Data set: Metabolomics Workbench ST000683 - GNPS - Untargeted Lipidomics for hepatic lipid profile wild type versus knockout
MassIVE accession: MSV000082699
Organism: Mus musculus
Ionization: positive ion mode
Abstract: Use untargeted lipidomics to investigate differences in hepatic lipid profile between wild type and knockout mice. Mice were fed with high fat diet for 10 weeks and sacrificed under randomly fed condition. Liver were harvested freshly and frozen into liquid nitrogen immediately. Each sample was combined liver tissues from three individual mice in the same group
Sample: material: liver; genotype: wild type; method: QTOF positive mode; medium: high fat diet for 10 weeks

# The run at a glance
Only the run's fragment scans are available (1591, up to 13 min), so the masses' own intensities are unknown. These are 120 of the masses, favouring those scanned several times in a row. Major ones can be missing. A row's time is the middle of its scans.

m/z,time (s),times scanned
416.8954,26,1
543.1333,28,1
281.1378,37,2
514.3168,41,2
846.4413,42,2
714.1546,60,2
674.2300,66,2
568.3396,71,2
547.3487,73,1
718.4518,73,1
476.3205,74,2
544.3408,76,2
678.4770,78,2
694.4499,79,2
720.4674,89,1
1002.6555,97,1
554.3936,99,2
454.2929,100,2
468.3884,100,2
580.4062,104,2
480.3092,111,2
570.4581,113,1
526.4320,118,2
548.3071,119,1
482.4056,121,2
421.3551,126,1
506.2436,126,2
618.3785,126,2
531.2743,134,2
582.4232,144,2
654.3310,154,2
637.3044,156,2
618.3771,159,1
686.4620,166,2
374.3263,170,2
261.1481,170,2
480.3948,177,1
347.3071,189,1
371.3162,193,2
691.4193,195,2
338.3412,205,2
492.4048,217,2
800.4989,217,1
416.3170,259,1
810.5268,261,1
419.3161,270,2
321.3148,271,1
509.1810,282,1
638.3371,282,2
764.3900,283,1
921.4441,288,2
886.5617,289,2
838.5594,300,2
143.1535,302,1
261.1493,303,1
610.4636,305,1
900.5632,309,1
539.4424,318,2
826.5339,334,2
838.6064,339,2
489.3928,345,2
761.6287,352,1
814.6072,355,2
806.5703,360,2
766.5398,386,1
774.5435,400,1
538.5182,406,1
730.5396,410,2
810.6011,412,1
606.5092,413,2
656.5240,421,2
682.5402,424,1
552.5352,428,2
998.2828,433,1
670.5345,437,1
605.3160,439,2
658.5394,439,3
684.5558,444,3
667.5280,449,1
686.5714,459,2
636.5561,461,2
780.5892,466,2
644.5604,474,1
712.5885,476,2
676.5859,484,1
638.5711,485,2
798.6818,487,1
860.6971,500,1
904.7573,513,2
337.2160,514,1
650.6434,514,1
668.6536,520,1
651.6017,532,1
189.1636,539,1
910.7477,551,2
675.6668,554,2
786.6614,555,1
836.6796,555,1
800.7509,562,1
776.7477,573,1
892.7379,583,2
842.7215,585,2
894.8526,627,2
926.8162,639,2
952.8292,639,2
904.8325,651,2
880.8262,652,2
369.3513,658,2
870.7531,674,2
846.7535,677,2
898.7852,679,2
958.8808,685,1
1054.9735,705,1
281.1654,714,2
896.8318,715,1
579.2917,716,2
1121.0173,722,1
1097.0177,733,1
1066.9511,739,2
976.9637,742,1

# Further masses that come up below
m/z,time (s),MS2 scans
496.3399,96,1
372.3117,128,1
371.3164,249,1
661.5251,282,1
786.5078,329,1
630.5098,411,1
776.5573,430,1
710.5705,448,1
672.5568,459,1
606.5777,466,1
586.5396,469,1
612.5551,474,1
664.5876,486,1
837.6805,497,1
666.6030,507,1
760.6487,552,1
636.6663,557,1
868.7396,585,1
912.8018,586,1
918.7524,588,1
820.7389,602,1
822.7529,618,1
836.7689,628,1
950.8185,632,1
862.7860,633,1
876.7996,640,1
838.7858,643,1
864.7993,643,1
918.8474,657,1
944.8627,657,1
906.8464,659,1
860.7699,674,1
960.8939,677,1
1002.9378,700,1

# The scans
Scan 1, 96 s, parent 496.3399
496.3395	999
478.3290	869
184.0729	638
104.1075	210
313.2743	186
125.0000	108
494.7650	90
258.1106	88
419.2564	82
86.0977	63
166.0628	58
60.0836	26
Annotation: [M+H]+ of LPC 16:0, C24H50NO7P (rule-based lipid annotation).
Annotated peaks: 104.1075 C5H14NO+ | 125.0000 C2H6O4P+ | 166.0628 C5H13NO3P+ | 184.0729 C5H15NO4P+ | 258.1106 C8H21NO6P+ | 313.2743 C19H37O3+ | 419.2564 C21H40O6P+ | 478.3290 C24H49NO6P+ loss of H2O | 496.3395 C24H51NO7P+ (precursor)

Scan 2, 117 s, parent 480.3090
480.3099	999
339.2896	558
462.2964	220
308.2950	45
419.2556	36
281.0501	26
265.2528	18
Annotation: Fragments are those of a lysophosphatidylethanolamine. Mass fits LPE 18:1, C23H46NO7P, as [M+H]+.
Annotated peaks: 308.2950 C20H38NO+ | 339.2896 C21H39O3+ | 419.2556 C21H40O6P+ loss of C2H7NO | 462.2964 C23H45NO6P+ loss of H2O | 480.3099 C23H47NO7P+ (precursor)

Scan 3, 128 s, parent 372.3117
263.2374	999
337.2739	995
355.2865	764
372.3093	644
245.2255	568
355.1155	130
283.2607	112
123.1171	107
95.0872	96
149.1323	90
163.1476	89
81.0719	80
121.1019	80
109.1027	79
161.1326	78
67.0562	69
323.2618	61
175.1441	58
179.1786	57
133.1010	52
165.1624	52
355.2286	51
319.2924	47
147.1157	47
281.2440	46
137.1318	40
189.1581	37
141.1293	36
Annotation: [M+NH4]+ of MG 18:2, C21H38O4. Estimated probability 0.96.
Annotated peaks: 121.1019 C9H13+ | 123.1171 C9H15+ | 133.1010 C10H13+ | 149.1323 C11H17+ | 161.1326 C12H17+ | 163.1476 C12H19+ | 179.1786 C13H23+ | 245.2255 C18H29+ | 263.2374 C18H31O+ | 337.2739 C21H37O3+ loss of H2O + NH3 | 372.3093 C21H42NO4+ (precursor)

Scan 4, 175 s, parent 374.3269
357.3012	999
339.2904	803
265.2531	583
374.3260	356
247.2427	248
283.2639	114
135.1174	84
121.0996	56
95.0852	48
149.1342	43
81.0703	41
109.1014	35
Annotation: [M+NH4]+ of MG 18:1, C21H40O4. Estimated probability 0.91.
Annotated peaks: 81.0703 C6H9+ | 95.0852 C7H11+ | 135.1174 C10H15+ | 247.2427 C18H31+ | 265.2531 C18H33O+ | 283.2639 C18H35O2+ loss of C3H9NO2 | 339.2904 C21H39O3+ loss of H2O + NH3 | 357.3012 C21H41O4+ loss of NH3 | 374.3260 C21H44NO4+ (precursor)

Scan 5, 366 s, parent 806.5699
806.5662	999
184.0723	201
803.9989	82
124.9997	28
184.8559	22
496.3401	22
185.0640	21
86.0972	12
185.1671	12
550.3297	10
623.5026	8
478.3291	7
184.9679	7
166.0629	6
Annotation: Level 3: PC 38:6 | C46H80NO8P | [M+H]+.
Annotated peaks: 86.0972 C5H12N+ | 124.9997 C2H6O4P+ | 184.0723 C5H15NO4P+ | 550.3297 C30H49NO6P+ | 806.5662 C46H81NO8P+ (precursor)

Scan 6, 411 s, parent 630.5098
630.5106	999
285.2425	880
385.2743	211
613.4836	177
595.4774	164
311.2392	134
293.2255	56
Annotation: Fragments are those of a diacylglycerol. Mass fits DG 14:0_22:6, C39H64O5, as [M+NH4]+.
Annotated peaks: 285.2425 C17H33O3+ | 293.2255 C22H29+ | 385.2743 C25H37O3+ | 613.4836 C39H65O5+ loss of NH3 | 630.5106 C39H68NO5+ (precursor)

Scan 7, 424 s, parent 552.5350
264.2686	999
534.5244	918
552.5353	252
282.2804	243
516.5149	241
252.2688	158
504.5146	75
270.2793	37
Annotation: Fragments are those of a ceramide. Mass fits Cer 18:1;O2/17:0, C35H69NO3, as [M+H]+.
Annotated peaks: 252.2688 C17H34N+ | 264.2686 C18H34N+ | 282.2804 C18H36NO+ | 504.5146 C34H66NO+ loss of CH4O2 | 516.5149 C35H66NO+ loss of 2 H2O | 534.5244 C35H68NO2+ loss of H2O | 552.5353 C35H70NO3+ (precursor)

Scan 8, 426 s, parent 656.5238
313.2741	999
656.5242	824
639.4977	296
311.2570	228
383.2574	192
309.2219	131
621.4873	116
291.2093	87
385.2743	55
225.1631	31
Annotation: [M+NH4]+ of DG 16:1_22:6, C41H66O5 (rule-based lipid annotation). Chain lengths come from the fragments; sn-positions and double-bond positions are open.
Annotated peaks: 291.2093 C22H27+ | 309.2219 C22H29O+ | 311.2570 C19H35O3+ | 313.2741 C19H37O3+ | 383.2574 C25H35O3+ | 385.2743 C25H37O3+ | 621.4873 C41H65O4+ loss of H2O + NH3 | 639.4977 C41H67O5+ loss of NH3 | 656.5242 C41H70NO5+ (precursor)

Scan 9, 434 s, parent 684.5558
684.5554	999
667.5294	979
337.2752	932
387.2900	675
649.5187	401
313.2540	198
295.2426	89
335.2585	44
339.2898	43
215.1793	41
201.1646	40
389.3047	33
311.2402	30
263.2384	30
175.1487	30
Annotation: Fragments are those of a diacylglycerol. Mass fits DG 18:2_22:5, C43H70O5, as [M+NH4]+.
Annotated peaks: 201.1646 C15H21+ | 215.1793 C16H23+ | 295.2426 C22H31+ | 313.2540 C22H33O+ | 335.2585 C21H35O3+ | 337.2752 C21H37O3+ | 339.2898 C21H39O3+ | 387.2900 C25H39O3+ | 649.5187 C43H69O4+ loss of H2O + NH3 | 667.5294 C43H71O5+ loss of NH3 | 684.5554 C43H74NO5+ (precursor)

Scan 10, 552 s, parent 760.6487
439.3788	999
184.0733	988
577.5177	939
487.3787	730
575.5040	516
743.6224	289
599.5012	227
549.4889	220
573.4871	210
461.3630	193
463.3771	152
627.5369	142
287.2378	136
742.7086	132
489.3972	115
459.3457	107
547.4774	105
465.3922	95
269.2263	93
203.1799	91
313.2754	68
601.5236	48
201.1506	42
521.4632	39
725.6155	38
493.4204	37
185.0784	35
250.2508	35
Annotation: triacylglycerol; TG 44:4; C47H82O6; [M+NH4]+.
Annotated peaks: 203.1799 C15H23+ | 269.2263 C20H29+ | 287.2378 C20H31O+ | 313.2754 C19H37O3+ | 439.3788 C27H51O4+ | 459.3457 C29H47O4+ | 461.3630 C29H49O4+ | 463.3771 C29H51O4+ | 465.3922 C29H53O4+ | 487.3787 C31H51O4+ | 549.4889 C35H65O4+ | 573.4871 C37H65O4+ | 575.5040 C37H67O4+ | 577.5177 C37H69O4+ | 599.5012 C39H67O4+ | 627.5369 C41H71O4+ | 743.6224 C47H83O6+ loss of NH3

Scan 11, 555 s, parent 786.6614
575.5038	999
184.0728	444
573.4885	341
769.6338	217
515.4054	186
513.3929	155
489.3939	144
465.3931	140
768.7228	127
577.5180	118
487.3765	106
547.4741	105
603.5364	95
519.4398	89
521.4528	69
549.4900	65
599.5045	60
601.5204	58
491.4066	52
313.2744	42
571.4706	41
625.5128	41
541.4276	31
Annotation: Lipid: TG 46:5 (C49H84O6, [M+NH4]+).
Annotated peaks: 313.2744 C19H37O3+ | 465.3931 C29H53O4+ | 487.3765 C31H51O4+ | 489.3939 C31H53O4+ | 491.4066 C31H55O4+ | 513.3929 C33H53O4+ | 519.4398 C33H59O4+ | 547.4741 C35H63O4+ | 571.4706 C37H63O4+ | 573.4885 C37H65O4+ | 575.5038 C37H67O4+ | 577.5180 C37H69O4+ | 599.5045 C39H67O4+ | 601.5204 C39H69O4+ | 603.5364 C39H71O4+ | 769.6338 C49H85O6+ loss of NH3

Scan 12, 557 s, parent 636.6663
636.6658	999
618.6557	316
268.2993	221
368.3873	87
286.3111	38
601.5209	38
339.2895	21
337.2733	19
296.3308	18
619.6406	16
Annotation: Tentatively N-[(2S,3R)-3-hydroxyoctadecan-2-yl]tetracosanamide, CCCCCCCCCCCCCCCCCCCCCCCC(=O)NC(C)C(O)CCCCCCCCCCCCCCC or a related isomer (C42H85NO2, [M+H]+). Estimated probability 0.53.
Annotated peaks: 268.2993 C18H38N+ | 286.3111 C18H40NO+ | 296.3308 C20H42N+ | 368.3873 C24H50NO+ | 618.6557 C42H84NO+ loss of H2O | 619.6406 C42H83O2+ loss of NH3 | 636.6658 C42H86NO2+ (precursor)

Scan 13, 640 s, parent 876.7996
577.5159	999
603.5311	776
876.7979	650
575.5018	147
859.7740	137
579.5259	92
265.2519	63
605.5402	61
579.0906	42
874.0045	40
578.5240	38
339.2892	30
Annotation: Lipid: TG 52:2 (C55H102O6, [M+NH4]+).
Annotated peaks: 265.2519 C18H33O+ | 575.5018 C37H67O4+ | 577.5159 C37H69O4+ | 603.5311 C39H71O4+ | 859.7740 C55H103O6+ loss of NH3 | 876.7979 C55H106NO6+ (precursor)

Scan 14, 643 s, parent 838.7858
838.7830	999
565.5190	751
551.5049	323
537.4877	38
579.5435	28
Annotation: Level 3: TG 49:0 | C52H100O6 | [M+NH4]+.
Annotated peaks: 537.4877 C34H65O4+ | 551.5049 C35H67O4+ | 565.5190 C36H69O4+ | 838.7830 C52H104NO6+ (precursor)

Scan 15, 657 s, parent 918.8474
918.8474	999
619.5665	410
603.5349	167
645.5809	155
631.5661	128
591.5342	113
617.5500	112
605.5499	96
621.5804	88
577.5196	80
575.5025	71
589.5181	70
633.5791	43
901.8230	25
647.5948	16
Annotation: Lipid: TG 55:2 (C58H108O6, [M+NH4]+).
Annotated peaks: 575.5025 C37H67O4+ | 577.5196 C37H69O4+ | 589.5181 C38H69O4+ | 591.5342 C38H71O4+ | 603.5349 C39H71O4+ | 605.5499 C39H73O4+ | 617.5500 C40H73O4+ | 619.5665 C40H75O4+ | 621.5804 C40H77O4+ | 631.5661 C41H75O4+ | 633.5791 C41H77O4+ | 645.5809 C42H77O4+ | 901.8230 C58H109O6+ loss of NH3 | 918.8474 C58H112NO6+ (precursor)

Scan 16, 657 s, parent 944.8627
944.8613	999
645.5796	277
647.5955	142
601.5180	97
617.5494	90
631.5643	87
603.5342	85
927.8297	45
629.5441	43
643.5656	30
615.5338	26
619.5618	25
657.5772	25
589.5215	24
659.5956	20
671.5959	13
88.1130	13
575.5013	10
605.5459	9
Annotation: triacylglycerol; TG 57:3; C60H110O6; [M+NH4]+.
Annotated peaks: 88.1130 C5H14N+ | 589.5215 C38H69O4+ | 601.5180 C39H69O4+ | 603.5342 C39H71O4+ | 615.5338 C40H71O4+ | 617.5494 C40H73O4+ | 631.5643 C41H75O4+ | 643.5656 C42H75O4+ | 645.5796 C42H77O4+ | 647.5955 C42H79O4+ | 659.5956 C43H79O4+ | 671.5959 C44H79O4+ | 944.8613 C60H114NO6+ (precursor)

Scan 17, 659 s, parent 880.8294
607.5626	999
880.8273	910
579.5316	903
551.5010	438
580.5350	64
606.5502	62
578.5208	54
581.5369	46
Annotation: Lipid: TG 52:0 (C55H106O6, [M+NH4]+).
Annotated peaks: 551.5010 C35H67O4+ | 579.5316 C37H71O4+ | 607.5626 C39H75O4+ | 880.8273 C55H110NO6+ (precursor)

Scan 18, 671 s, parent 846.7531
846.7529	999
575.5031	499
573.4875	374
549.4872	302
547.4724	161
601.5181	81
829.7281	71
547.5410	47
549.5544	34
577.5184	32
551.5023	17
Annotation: [M+NH4]+ of TG 50:3, C53H96O6 (rule-based lipid annotation).
Annotated peaks: 547.4724 C35H63O4+ | 549.4872 C35H65O4+ | 573.4875 C37H65O4+ | 575.5031 C37H67O4+ | 577.5184 C37H69O4+ | 601.5181 C39H69O4+ | 829.7281 C53H97O6+ loss of NH3 | 846.7529 C53H100NO6+ (precursor)

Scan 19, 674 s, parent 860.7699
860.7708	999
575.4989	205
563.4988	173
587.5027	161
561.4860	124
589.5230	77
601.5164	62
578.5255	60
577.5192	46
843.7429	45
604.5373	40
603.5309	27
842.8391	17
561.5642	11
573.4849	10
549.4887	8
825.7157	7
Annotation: triacylglycerol; TG 51:3; C54H98O6; [M+NH4]+.
Annotated peaks: 561.4860 C36H65O4+ | 573.4849 C37H65O4+ | 577.5192 C37H69O4+ | 587.5027 C38H67O4+ | 601.5164 C39H69O4+ | 603.5309 C39H71O4+ | 843.7429 C54H99O6+ loss of NH3 | 860.7708 C54H102NO6+ (precursor)

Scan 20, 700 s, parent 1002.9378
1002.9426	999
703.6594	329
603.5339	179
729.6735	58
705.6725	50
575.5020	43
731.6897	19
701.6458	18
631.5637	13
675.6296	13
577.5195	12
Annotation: Level 3: TG 61:2 | C64H120O6 | [M+NH4]+.
Annotated peaks: 575.5020 C37H67O4+ | 603.5339 C39H71O4+ | 701.6458 C46H85O4+ | 703.6594 C46H87O4+ | 705.6725 C46H89O4+ | 729.6735 C48H89O4+ | 731.6897 C48H91O4+ | 1002.9426 C64H124NO6+ (precursor)

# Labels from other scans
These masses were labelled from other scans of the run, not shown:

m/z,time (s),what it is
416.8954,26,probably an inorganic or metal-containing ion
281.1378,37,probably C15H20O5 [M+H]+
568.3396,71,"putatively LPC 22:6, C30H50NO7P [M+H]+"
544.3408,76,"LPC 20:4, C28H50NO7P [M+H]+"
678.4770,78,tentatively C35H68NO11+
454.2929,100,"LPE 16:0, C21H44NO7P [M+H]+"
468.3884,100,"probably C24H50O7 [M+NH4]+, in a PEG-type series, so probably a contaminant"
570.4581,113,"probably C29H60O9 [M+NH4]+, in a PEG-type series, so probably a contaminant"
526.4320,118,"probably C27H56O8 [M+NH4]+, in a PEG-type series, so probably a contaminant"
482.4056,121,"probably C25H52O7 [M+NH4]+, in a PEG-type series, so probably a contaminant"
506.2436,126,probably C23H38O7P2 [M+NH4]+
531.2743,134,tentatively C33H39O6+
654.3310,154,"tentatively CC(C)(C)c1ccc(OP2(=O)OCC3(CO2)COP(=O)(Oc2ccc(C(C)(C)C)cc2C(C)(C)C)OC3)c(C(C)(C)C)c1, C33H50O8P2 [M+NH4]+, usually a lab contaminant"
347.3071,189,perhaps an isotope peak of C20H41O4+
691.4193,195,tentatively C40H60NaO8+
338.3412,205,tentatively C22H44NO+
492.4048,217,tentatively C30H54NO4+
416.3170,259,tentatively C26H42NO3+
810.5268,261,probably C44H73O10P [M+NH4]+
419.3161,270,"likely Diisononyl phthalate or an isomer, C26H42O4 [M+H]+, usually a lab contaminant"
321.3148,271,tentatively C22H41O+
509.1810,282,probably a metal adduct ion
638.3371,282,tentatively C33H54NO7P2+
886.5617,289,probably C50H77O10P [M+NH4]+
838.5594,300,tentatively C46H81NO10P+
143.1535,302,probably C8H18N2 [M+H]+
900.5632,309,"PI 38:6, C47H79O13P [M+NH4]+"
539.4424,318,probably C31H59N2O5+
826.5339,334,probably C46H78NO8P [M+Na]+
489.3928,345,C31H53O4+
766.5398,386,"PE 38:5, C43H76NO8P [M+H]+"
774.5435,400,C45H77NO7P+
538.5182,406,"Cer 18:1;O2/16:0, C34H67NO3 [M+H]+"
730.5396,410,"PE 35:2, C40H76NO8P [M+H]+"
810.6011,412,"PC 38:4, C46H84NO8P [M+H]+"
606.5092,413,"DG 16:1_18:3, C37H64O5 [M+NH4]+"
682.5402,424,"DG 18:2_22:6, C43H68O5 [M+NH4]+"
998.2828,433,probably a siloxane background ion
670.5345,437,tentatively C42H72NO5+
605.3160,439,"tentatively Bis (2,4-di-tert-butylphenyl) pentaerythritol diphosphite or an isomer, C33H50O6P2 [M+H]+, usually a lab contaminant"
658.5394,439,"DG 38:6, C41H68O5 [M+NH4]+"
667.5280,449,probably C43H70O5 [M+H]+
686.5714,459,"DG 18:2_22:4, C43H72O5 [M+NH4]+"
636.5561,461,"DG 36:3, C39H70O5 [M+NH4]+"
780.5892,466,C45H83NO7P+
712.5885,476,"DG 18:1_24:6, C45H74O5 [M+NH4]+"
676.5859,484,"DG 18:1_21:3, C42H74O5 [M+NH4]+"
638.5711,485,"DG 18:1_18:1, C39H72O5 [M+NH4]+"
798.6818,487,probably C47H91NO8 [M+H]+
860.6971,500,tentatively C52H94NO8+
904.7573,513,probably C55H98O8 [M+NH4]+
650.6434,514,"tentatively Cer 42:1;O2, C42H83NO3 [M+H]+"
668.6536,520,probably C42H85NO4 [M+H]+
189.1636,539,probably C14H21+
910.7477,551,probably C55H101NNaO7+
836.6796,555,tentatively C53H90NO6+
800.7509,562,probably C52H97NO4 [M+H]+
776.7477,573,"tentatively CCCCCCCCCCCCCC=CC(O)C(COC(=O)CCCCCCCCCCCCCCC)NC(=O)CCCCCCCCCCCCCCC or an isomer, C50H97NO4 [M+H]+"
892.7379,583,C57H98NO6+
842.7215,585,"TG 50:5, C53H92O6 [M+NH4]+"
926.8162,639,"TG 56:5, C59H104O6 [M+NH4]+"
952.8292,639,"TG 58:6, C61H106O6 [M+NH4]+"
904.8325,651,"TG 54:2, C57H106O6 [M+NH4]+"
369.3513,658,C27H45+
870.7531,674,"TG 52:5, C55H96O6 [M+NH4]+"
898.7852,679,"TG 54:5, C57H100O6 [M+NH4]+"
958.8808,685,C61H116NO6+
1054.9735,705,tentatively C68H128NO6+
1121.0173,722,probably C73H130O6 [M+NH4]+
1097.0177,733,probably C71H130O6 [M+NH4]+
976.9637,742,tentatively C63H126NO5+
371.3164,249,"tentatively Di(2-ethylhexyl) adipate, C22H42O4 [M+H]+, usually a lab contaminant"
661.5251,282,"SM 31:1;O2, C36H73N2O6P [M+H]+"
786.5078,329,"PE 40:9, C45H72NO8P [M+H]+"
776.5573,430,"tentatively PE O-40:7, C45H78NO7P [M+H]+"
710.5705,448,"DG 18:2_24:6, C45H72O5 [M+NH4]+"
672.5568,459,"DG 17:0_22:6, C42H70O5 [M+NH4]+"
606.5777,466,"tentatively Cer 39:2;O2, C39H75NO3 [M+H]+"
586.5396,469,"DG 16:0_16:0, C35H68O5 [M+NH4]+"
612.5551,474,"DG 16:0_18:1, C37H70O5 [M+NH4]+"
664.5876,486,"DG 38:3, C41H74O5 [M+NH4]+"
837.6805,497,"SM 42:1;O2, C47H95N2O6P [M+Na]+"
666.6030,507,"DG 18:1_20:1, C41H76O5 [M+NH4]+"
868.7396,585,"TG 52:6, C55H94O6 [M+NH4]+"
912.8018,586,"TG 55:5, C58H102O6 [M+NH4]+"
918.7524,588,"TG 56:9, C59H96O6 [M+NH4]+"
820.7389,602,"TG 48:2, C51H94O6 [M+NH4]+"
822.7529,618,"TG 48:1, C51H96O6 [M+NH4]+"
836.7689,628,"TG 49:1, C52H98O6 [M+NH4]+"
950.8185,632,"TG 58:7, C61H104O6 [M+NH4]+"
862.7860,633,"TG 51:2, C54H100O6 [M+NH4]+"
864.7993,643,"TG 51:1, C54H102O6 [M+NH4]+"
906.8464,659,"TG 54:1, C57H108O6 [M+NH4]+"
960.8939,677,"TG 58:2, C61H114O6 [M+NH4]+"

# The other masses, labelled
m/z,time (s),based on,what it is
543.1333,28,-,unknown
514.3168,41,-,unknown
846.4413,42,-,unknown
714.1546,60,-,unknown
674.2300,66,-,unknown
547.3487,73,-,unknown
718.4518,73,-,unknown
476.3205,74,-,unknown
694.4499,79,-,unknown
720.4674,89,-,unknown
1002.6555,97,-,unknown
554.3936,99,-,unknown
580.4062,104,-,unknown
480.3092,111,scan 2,"LPE 18:1, C23H46NO7P [M+H]+"
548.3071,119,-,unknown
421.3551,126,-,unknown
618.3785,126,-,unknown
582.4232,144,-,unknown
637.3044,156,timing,"probably [M+H]+ of the molecule that gives 654.3310 (C33H50O8P2), usually a lab contaminant"
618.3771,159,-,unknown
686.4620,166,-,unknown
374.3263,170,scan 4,"MG 18:1, C21H40O4 [M+NH4]+"
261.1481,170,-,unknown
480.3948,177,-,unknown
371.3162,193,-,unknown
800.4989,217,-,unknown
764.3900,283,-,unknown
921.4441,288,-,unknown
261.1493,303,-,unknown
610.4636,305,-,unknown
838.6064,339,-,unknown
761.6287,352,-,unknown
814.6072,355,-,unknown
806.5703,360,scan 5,"PC 38:6, C46H80NO8P [M+H]+"
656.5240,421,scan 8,"DG 16:1_22:6, C41H66O5 [M+NH4]+"
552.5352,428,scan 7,"Cer 18:1;O2/17:0, C35H69NO3 [M+H]+"
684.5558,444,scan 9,"DG 18:2_22:5, C43H70O5 [M+NH4]+"
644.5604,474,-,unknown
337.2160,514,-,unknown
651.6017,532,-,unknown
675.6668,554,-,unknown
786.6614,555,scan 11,"TG 46:5, C49H84O6 [M+NH4]+"
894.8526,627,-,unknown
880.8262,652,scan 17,"TG 52:0, C55H106O6 [M+NH4]+"
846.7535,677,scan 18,"TG 50:3, C53H96O6 [M+NH4]+"
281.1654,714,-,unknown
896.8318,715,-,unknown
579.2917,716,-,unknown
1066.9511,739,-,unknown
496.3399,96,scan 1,"LPC 16:0, C24H50NO7P [M+H]+"
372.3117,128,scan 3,"MG 18:2, C21H38O4 [M+NH4]+"
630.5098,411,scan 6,"DG 14:0_22:6, C39H64O5 [M+NH4]+"
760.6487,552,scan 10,"TG 44:4, C47H82O6 [M+NH4]+"
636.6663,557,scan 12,"tentatively N-[(2S,3R)-3-hydroxyoctadecan-2-yl]tetracosanamide or an isomer, C42H85NO2 [M+H]+"
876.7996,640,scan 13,"TG 52:2, C55H102O6 [M+NH4]+"
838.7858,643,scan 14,"TG 49:0, C52H100O6 [M+NH4]+"
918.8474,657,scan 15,"TG 55:2, C58H108O6 [M+NH4]+"
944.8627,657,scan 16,"TG 57:3, C60H110O6 [M+NH4]+"
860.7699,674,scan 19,"TG 51:3, C54H98O6 [M+NH4]+"
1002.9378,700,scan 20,"TG 61:2, C64H120O6 [M+NH4]+"

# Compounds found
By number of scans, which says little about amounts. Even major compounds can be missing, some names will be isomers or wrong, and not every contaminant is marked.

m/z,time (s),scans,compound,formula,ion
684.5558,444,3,DG 18:2_22:5,C43H70O5,[M+NH4]+
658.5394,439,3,DG 38:6,C41H68O5,[M+NH4]+
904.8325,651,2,TG 54:2,C57H106O6,[M+NH4]+
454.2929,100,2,LPE 16:0,C21H44NO7P,[M+H]+
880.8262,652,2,TG 52:0,C55H106O6,[M+NH4]+
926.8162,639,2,TG 56:5,C59H104O6,[M+NH4]+
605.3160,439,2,"tentatively Bis (2,4-di-tert-butylphenyl) pentaerythritol diphosphite or an isomer, usually a lab contaminant",C33H50O6P2,[M+H]+
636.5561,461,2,DG 36:3,C39H70O5,[M+NH4]+
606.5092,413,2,DG 16:1_18:3,C37H64O5,[M+NH4]+
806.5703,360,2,PC 38:6,C46H80NO8P,[M+H]+
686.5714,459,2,DG 18:2_22:4,C43H72O5,[M+NH4]+
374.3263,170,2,MG 18:1,C21H40O4,[M+NH4]+
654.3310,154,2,"tentatively CC(C)(C)c1ccc(OP2(=O)OCC3(CO2)COP(=O)(Oc2ccc(C(C)(C)C)cc2C(C)(C)C)OC3)c(C(C)(C)C)c1, usually a lab contaminant",C33H50O8P2,[M+NH4]+
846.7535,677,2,TG 50:3,C53H96O6,[M+NH4]+
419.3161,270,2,"likely Diisononyl phthalate or an isomer, usually a lab contaminant",C26H42O4,[M+H]+
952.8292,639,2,TG 58:6,C61H106O6,[M+NH4]+
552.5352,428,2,Cer 18:1;O2/17:0,C35H69NO3,[M+H]+
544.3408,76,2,LPC 20:4,C28H50NO7P,[M+H]+
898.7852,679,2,TG 54:5,C57H100O6,[M+NH4]+
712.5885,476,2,DG 18:1_24:6,C45H74O5,[M+NH4]+
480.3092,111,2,LPE 18:1,C23H46NO7P,[M+H]+
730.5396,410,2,PE 35:2,C40H76NO8P,[M+H]+
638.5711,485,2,DG 18:1_18:1,C39H72O5,[M+NH4]+
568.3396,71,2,putatively LPC 22:6,C30H50NO7P,[M+H]+
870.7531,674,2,TG 52:5,C55H96O6,[M+NH4]+
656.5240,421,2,DG 16:1_22:6,C41H66O5,[M+NH4]+
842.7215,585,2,TG 50:5,C53H92O6,[M+NH4]+
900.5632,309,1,PI 38:6,C47H79O13P,[M+NH4]+
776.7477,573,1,tentatively CCCCCCCCCCCCCC=CC(O)C(COC(=O)CCCCCCCCCCCCCCC)NC(=O)CCCCCCCCCCCCCCC or an isomer,C50H97NO4,[M+H]+
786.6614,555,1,TG 46:5,C49H84O6,[M+NH4]+
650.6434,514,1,tentatively Cer 42:1;O2,C42H83NO3,[M+H]+
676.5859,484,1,DG 18:1_21:3,C42H74O5,[M+NH4]+
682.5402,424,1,DG 18:2_22:6,C43H68O5,[M+NH4]+
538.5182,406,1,Cer 18:1;O2/16:0,C34H67NO3,[M+H]+
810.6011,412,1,PC 38:4,C46H84NO8P,[M+H]+
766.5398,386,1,PE 38:5,C43H76NO8P,[M+H]+
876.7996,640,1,TG 52:2,C55H102O6,[M+NH4]+
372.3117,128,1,MG 18:2,C21H38O4,[M+NH4]+
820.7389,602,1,TG 48:2,C51H94O6,[M+NH4]+
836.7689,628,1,TG 49:1,C52H98O6,[M+NH4]+
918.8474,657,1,TG 55:2,C58H108O6,[M+NH4]+
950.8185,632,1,TG 58:7,C61H104O6,[M+NH4]+
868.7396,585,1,TG 52:6,C55H94O6,[M+NH4]+
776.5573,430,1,tentatively PE O-40:7,C45H78NO7P,[M+H]+
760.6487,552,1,TG 44:4,C47H82O6,[M+NH4]+
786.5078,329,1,PE 40:9,C45H72NO8P,[M+H]+
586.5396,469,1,DG 16:0_16:0,C35H68O5,[M+NH4]+
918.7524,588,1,TG 56:9,C59H96O6,[M+NH4]+
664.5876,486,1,DG 38:3,C41H74O5,[M+NH4]+
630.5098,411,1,DG 14:0_22:6,C39H64O5,[M+NH4]+
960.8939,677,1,TG 58:2,C61H114O6,[M+NH4]+
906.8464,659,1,TG 54:1,C57H108O6,[M+NH4]+
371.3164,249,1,"tentatively Di(2-ethylhexyl) adipate, usually a lab contaminant",C22H42O4,[M+H]+
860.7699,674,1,TG 51:3,C54H98O6,[M+NH4]+
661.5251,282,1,SM 31:1;O2,C36H73N2O6P,[M+H]+
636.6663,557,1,"tentatively N-[(2S,3R)-3-hydroxyoctadecan-2-yl]tetracosanamide or an isomer",C42H85NO2,[M+H]+
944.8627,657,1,TG 57:3,C60H110O6,[M+NH4]+
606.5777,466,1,tentatively Cer 39:2;O2,C39H75NO3,[M+H]+
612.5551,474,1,DG 16:0_18:1,C37H70O5,[M+NH4]+
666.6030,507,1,DG 18:1_20:1,C41H76O5,[M+NH4]+
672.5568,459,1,DG 17:0_22:6,C42H70O5,[M+NH4]+
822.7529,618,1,TG 48:1,C51H96O6,[M+NH4]+
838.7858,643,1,TG 49:0,C52H100O6,[M+NH4]+
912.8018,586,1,TG 55:5,C58H102O6,[M+NH4]+
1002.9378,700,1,TG 61:2,C64H120O6,[M+NH4]+
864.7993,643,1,TG 51:1,C54H102O6,[M+NH4]+
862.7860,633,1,TG 51:2,C54H100O6,[M+NH4]+
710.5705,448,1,DG 18:2_24:6,C45H72O5,[M+NH4]+
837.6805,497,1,SM 42:1;O2,C47H95N2O6P,[M+Na]+
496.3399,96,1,LPC 16:0,C24H50NO7P,[M+H]+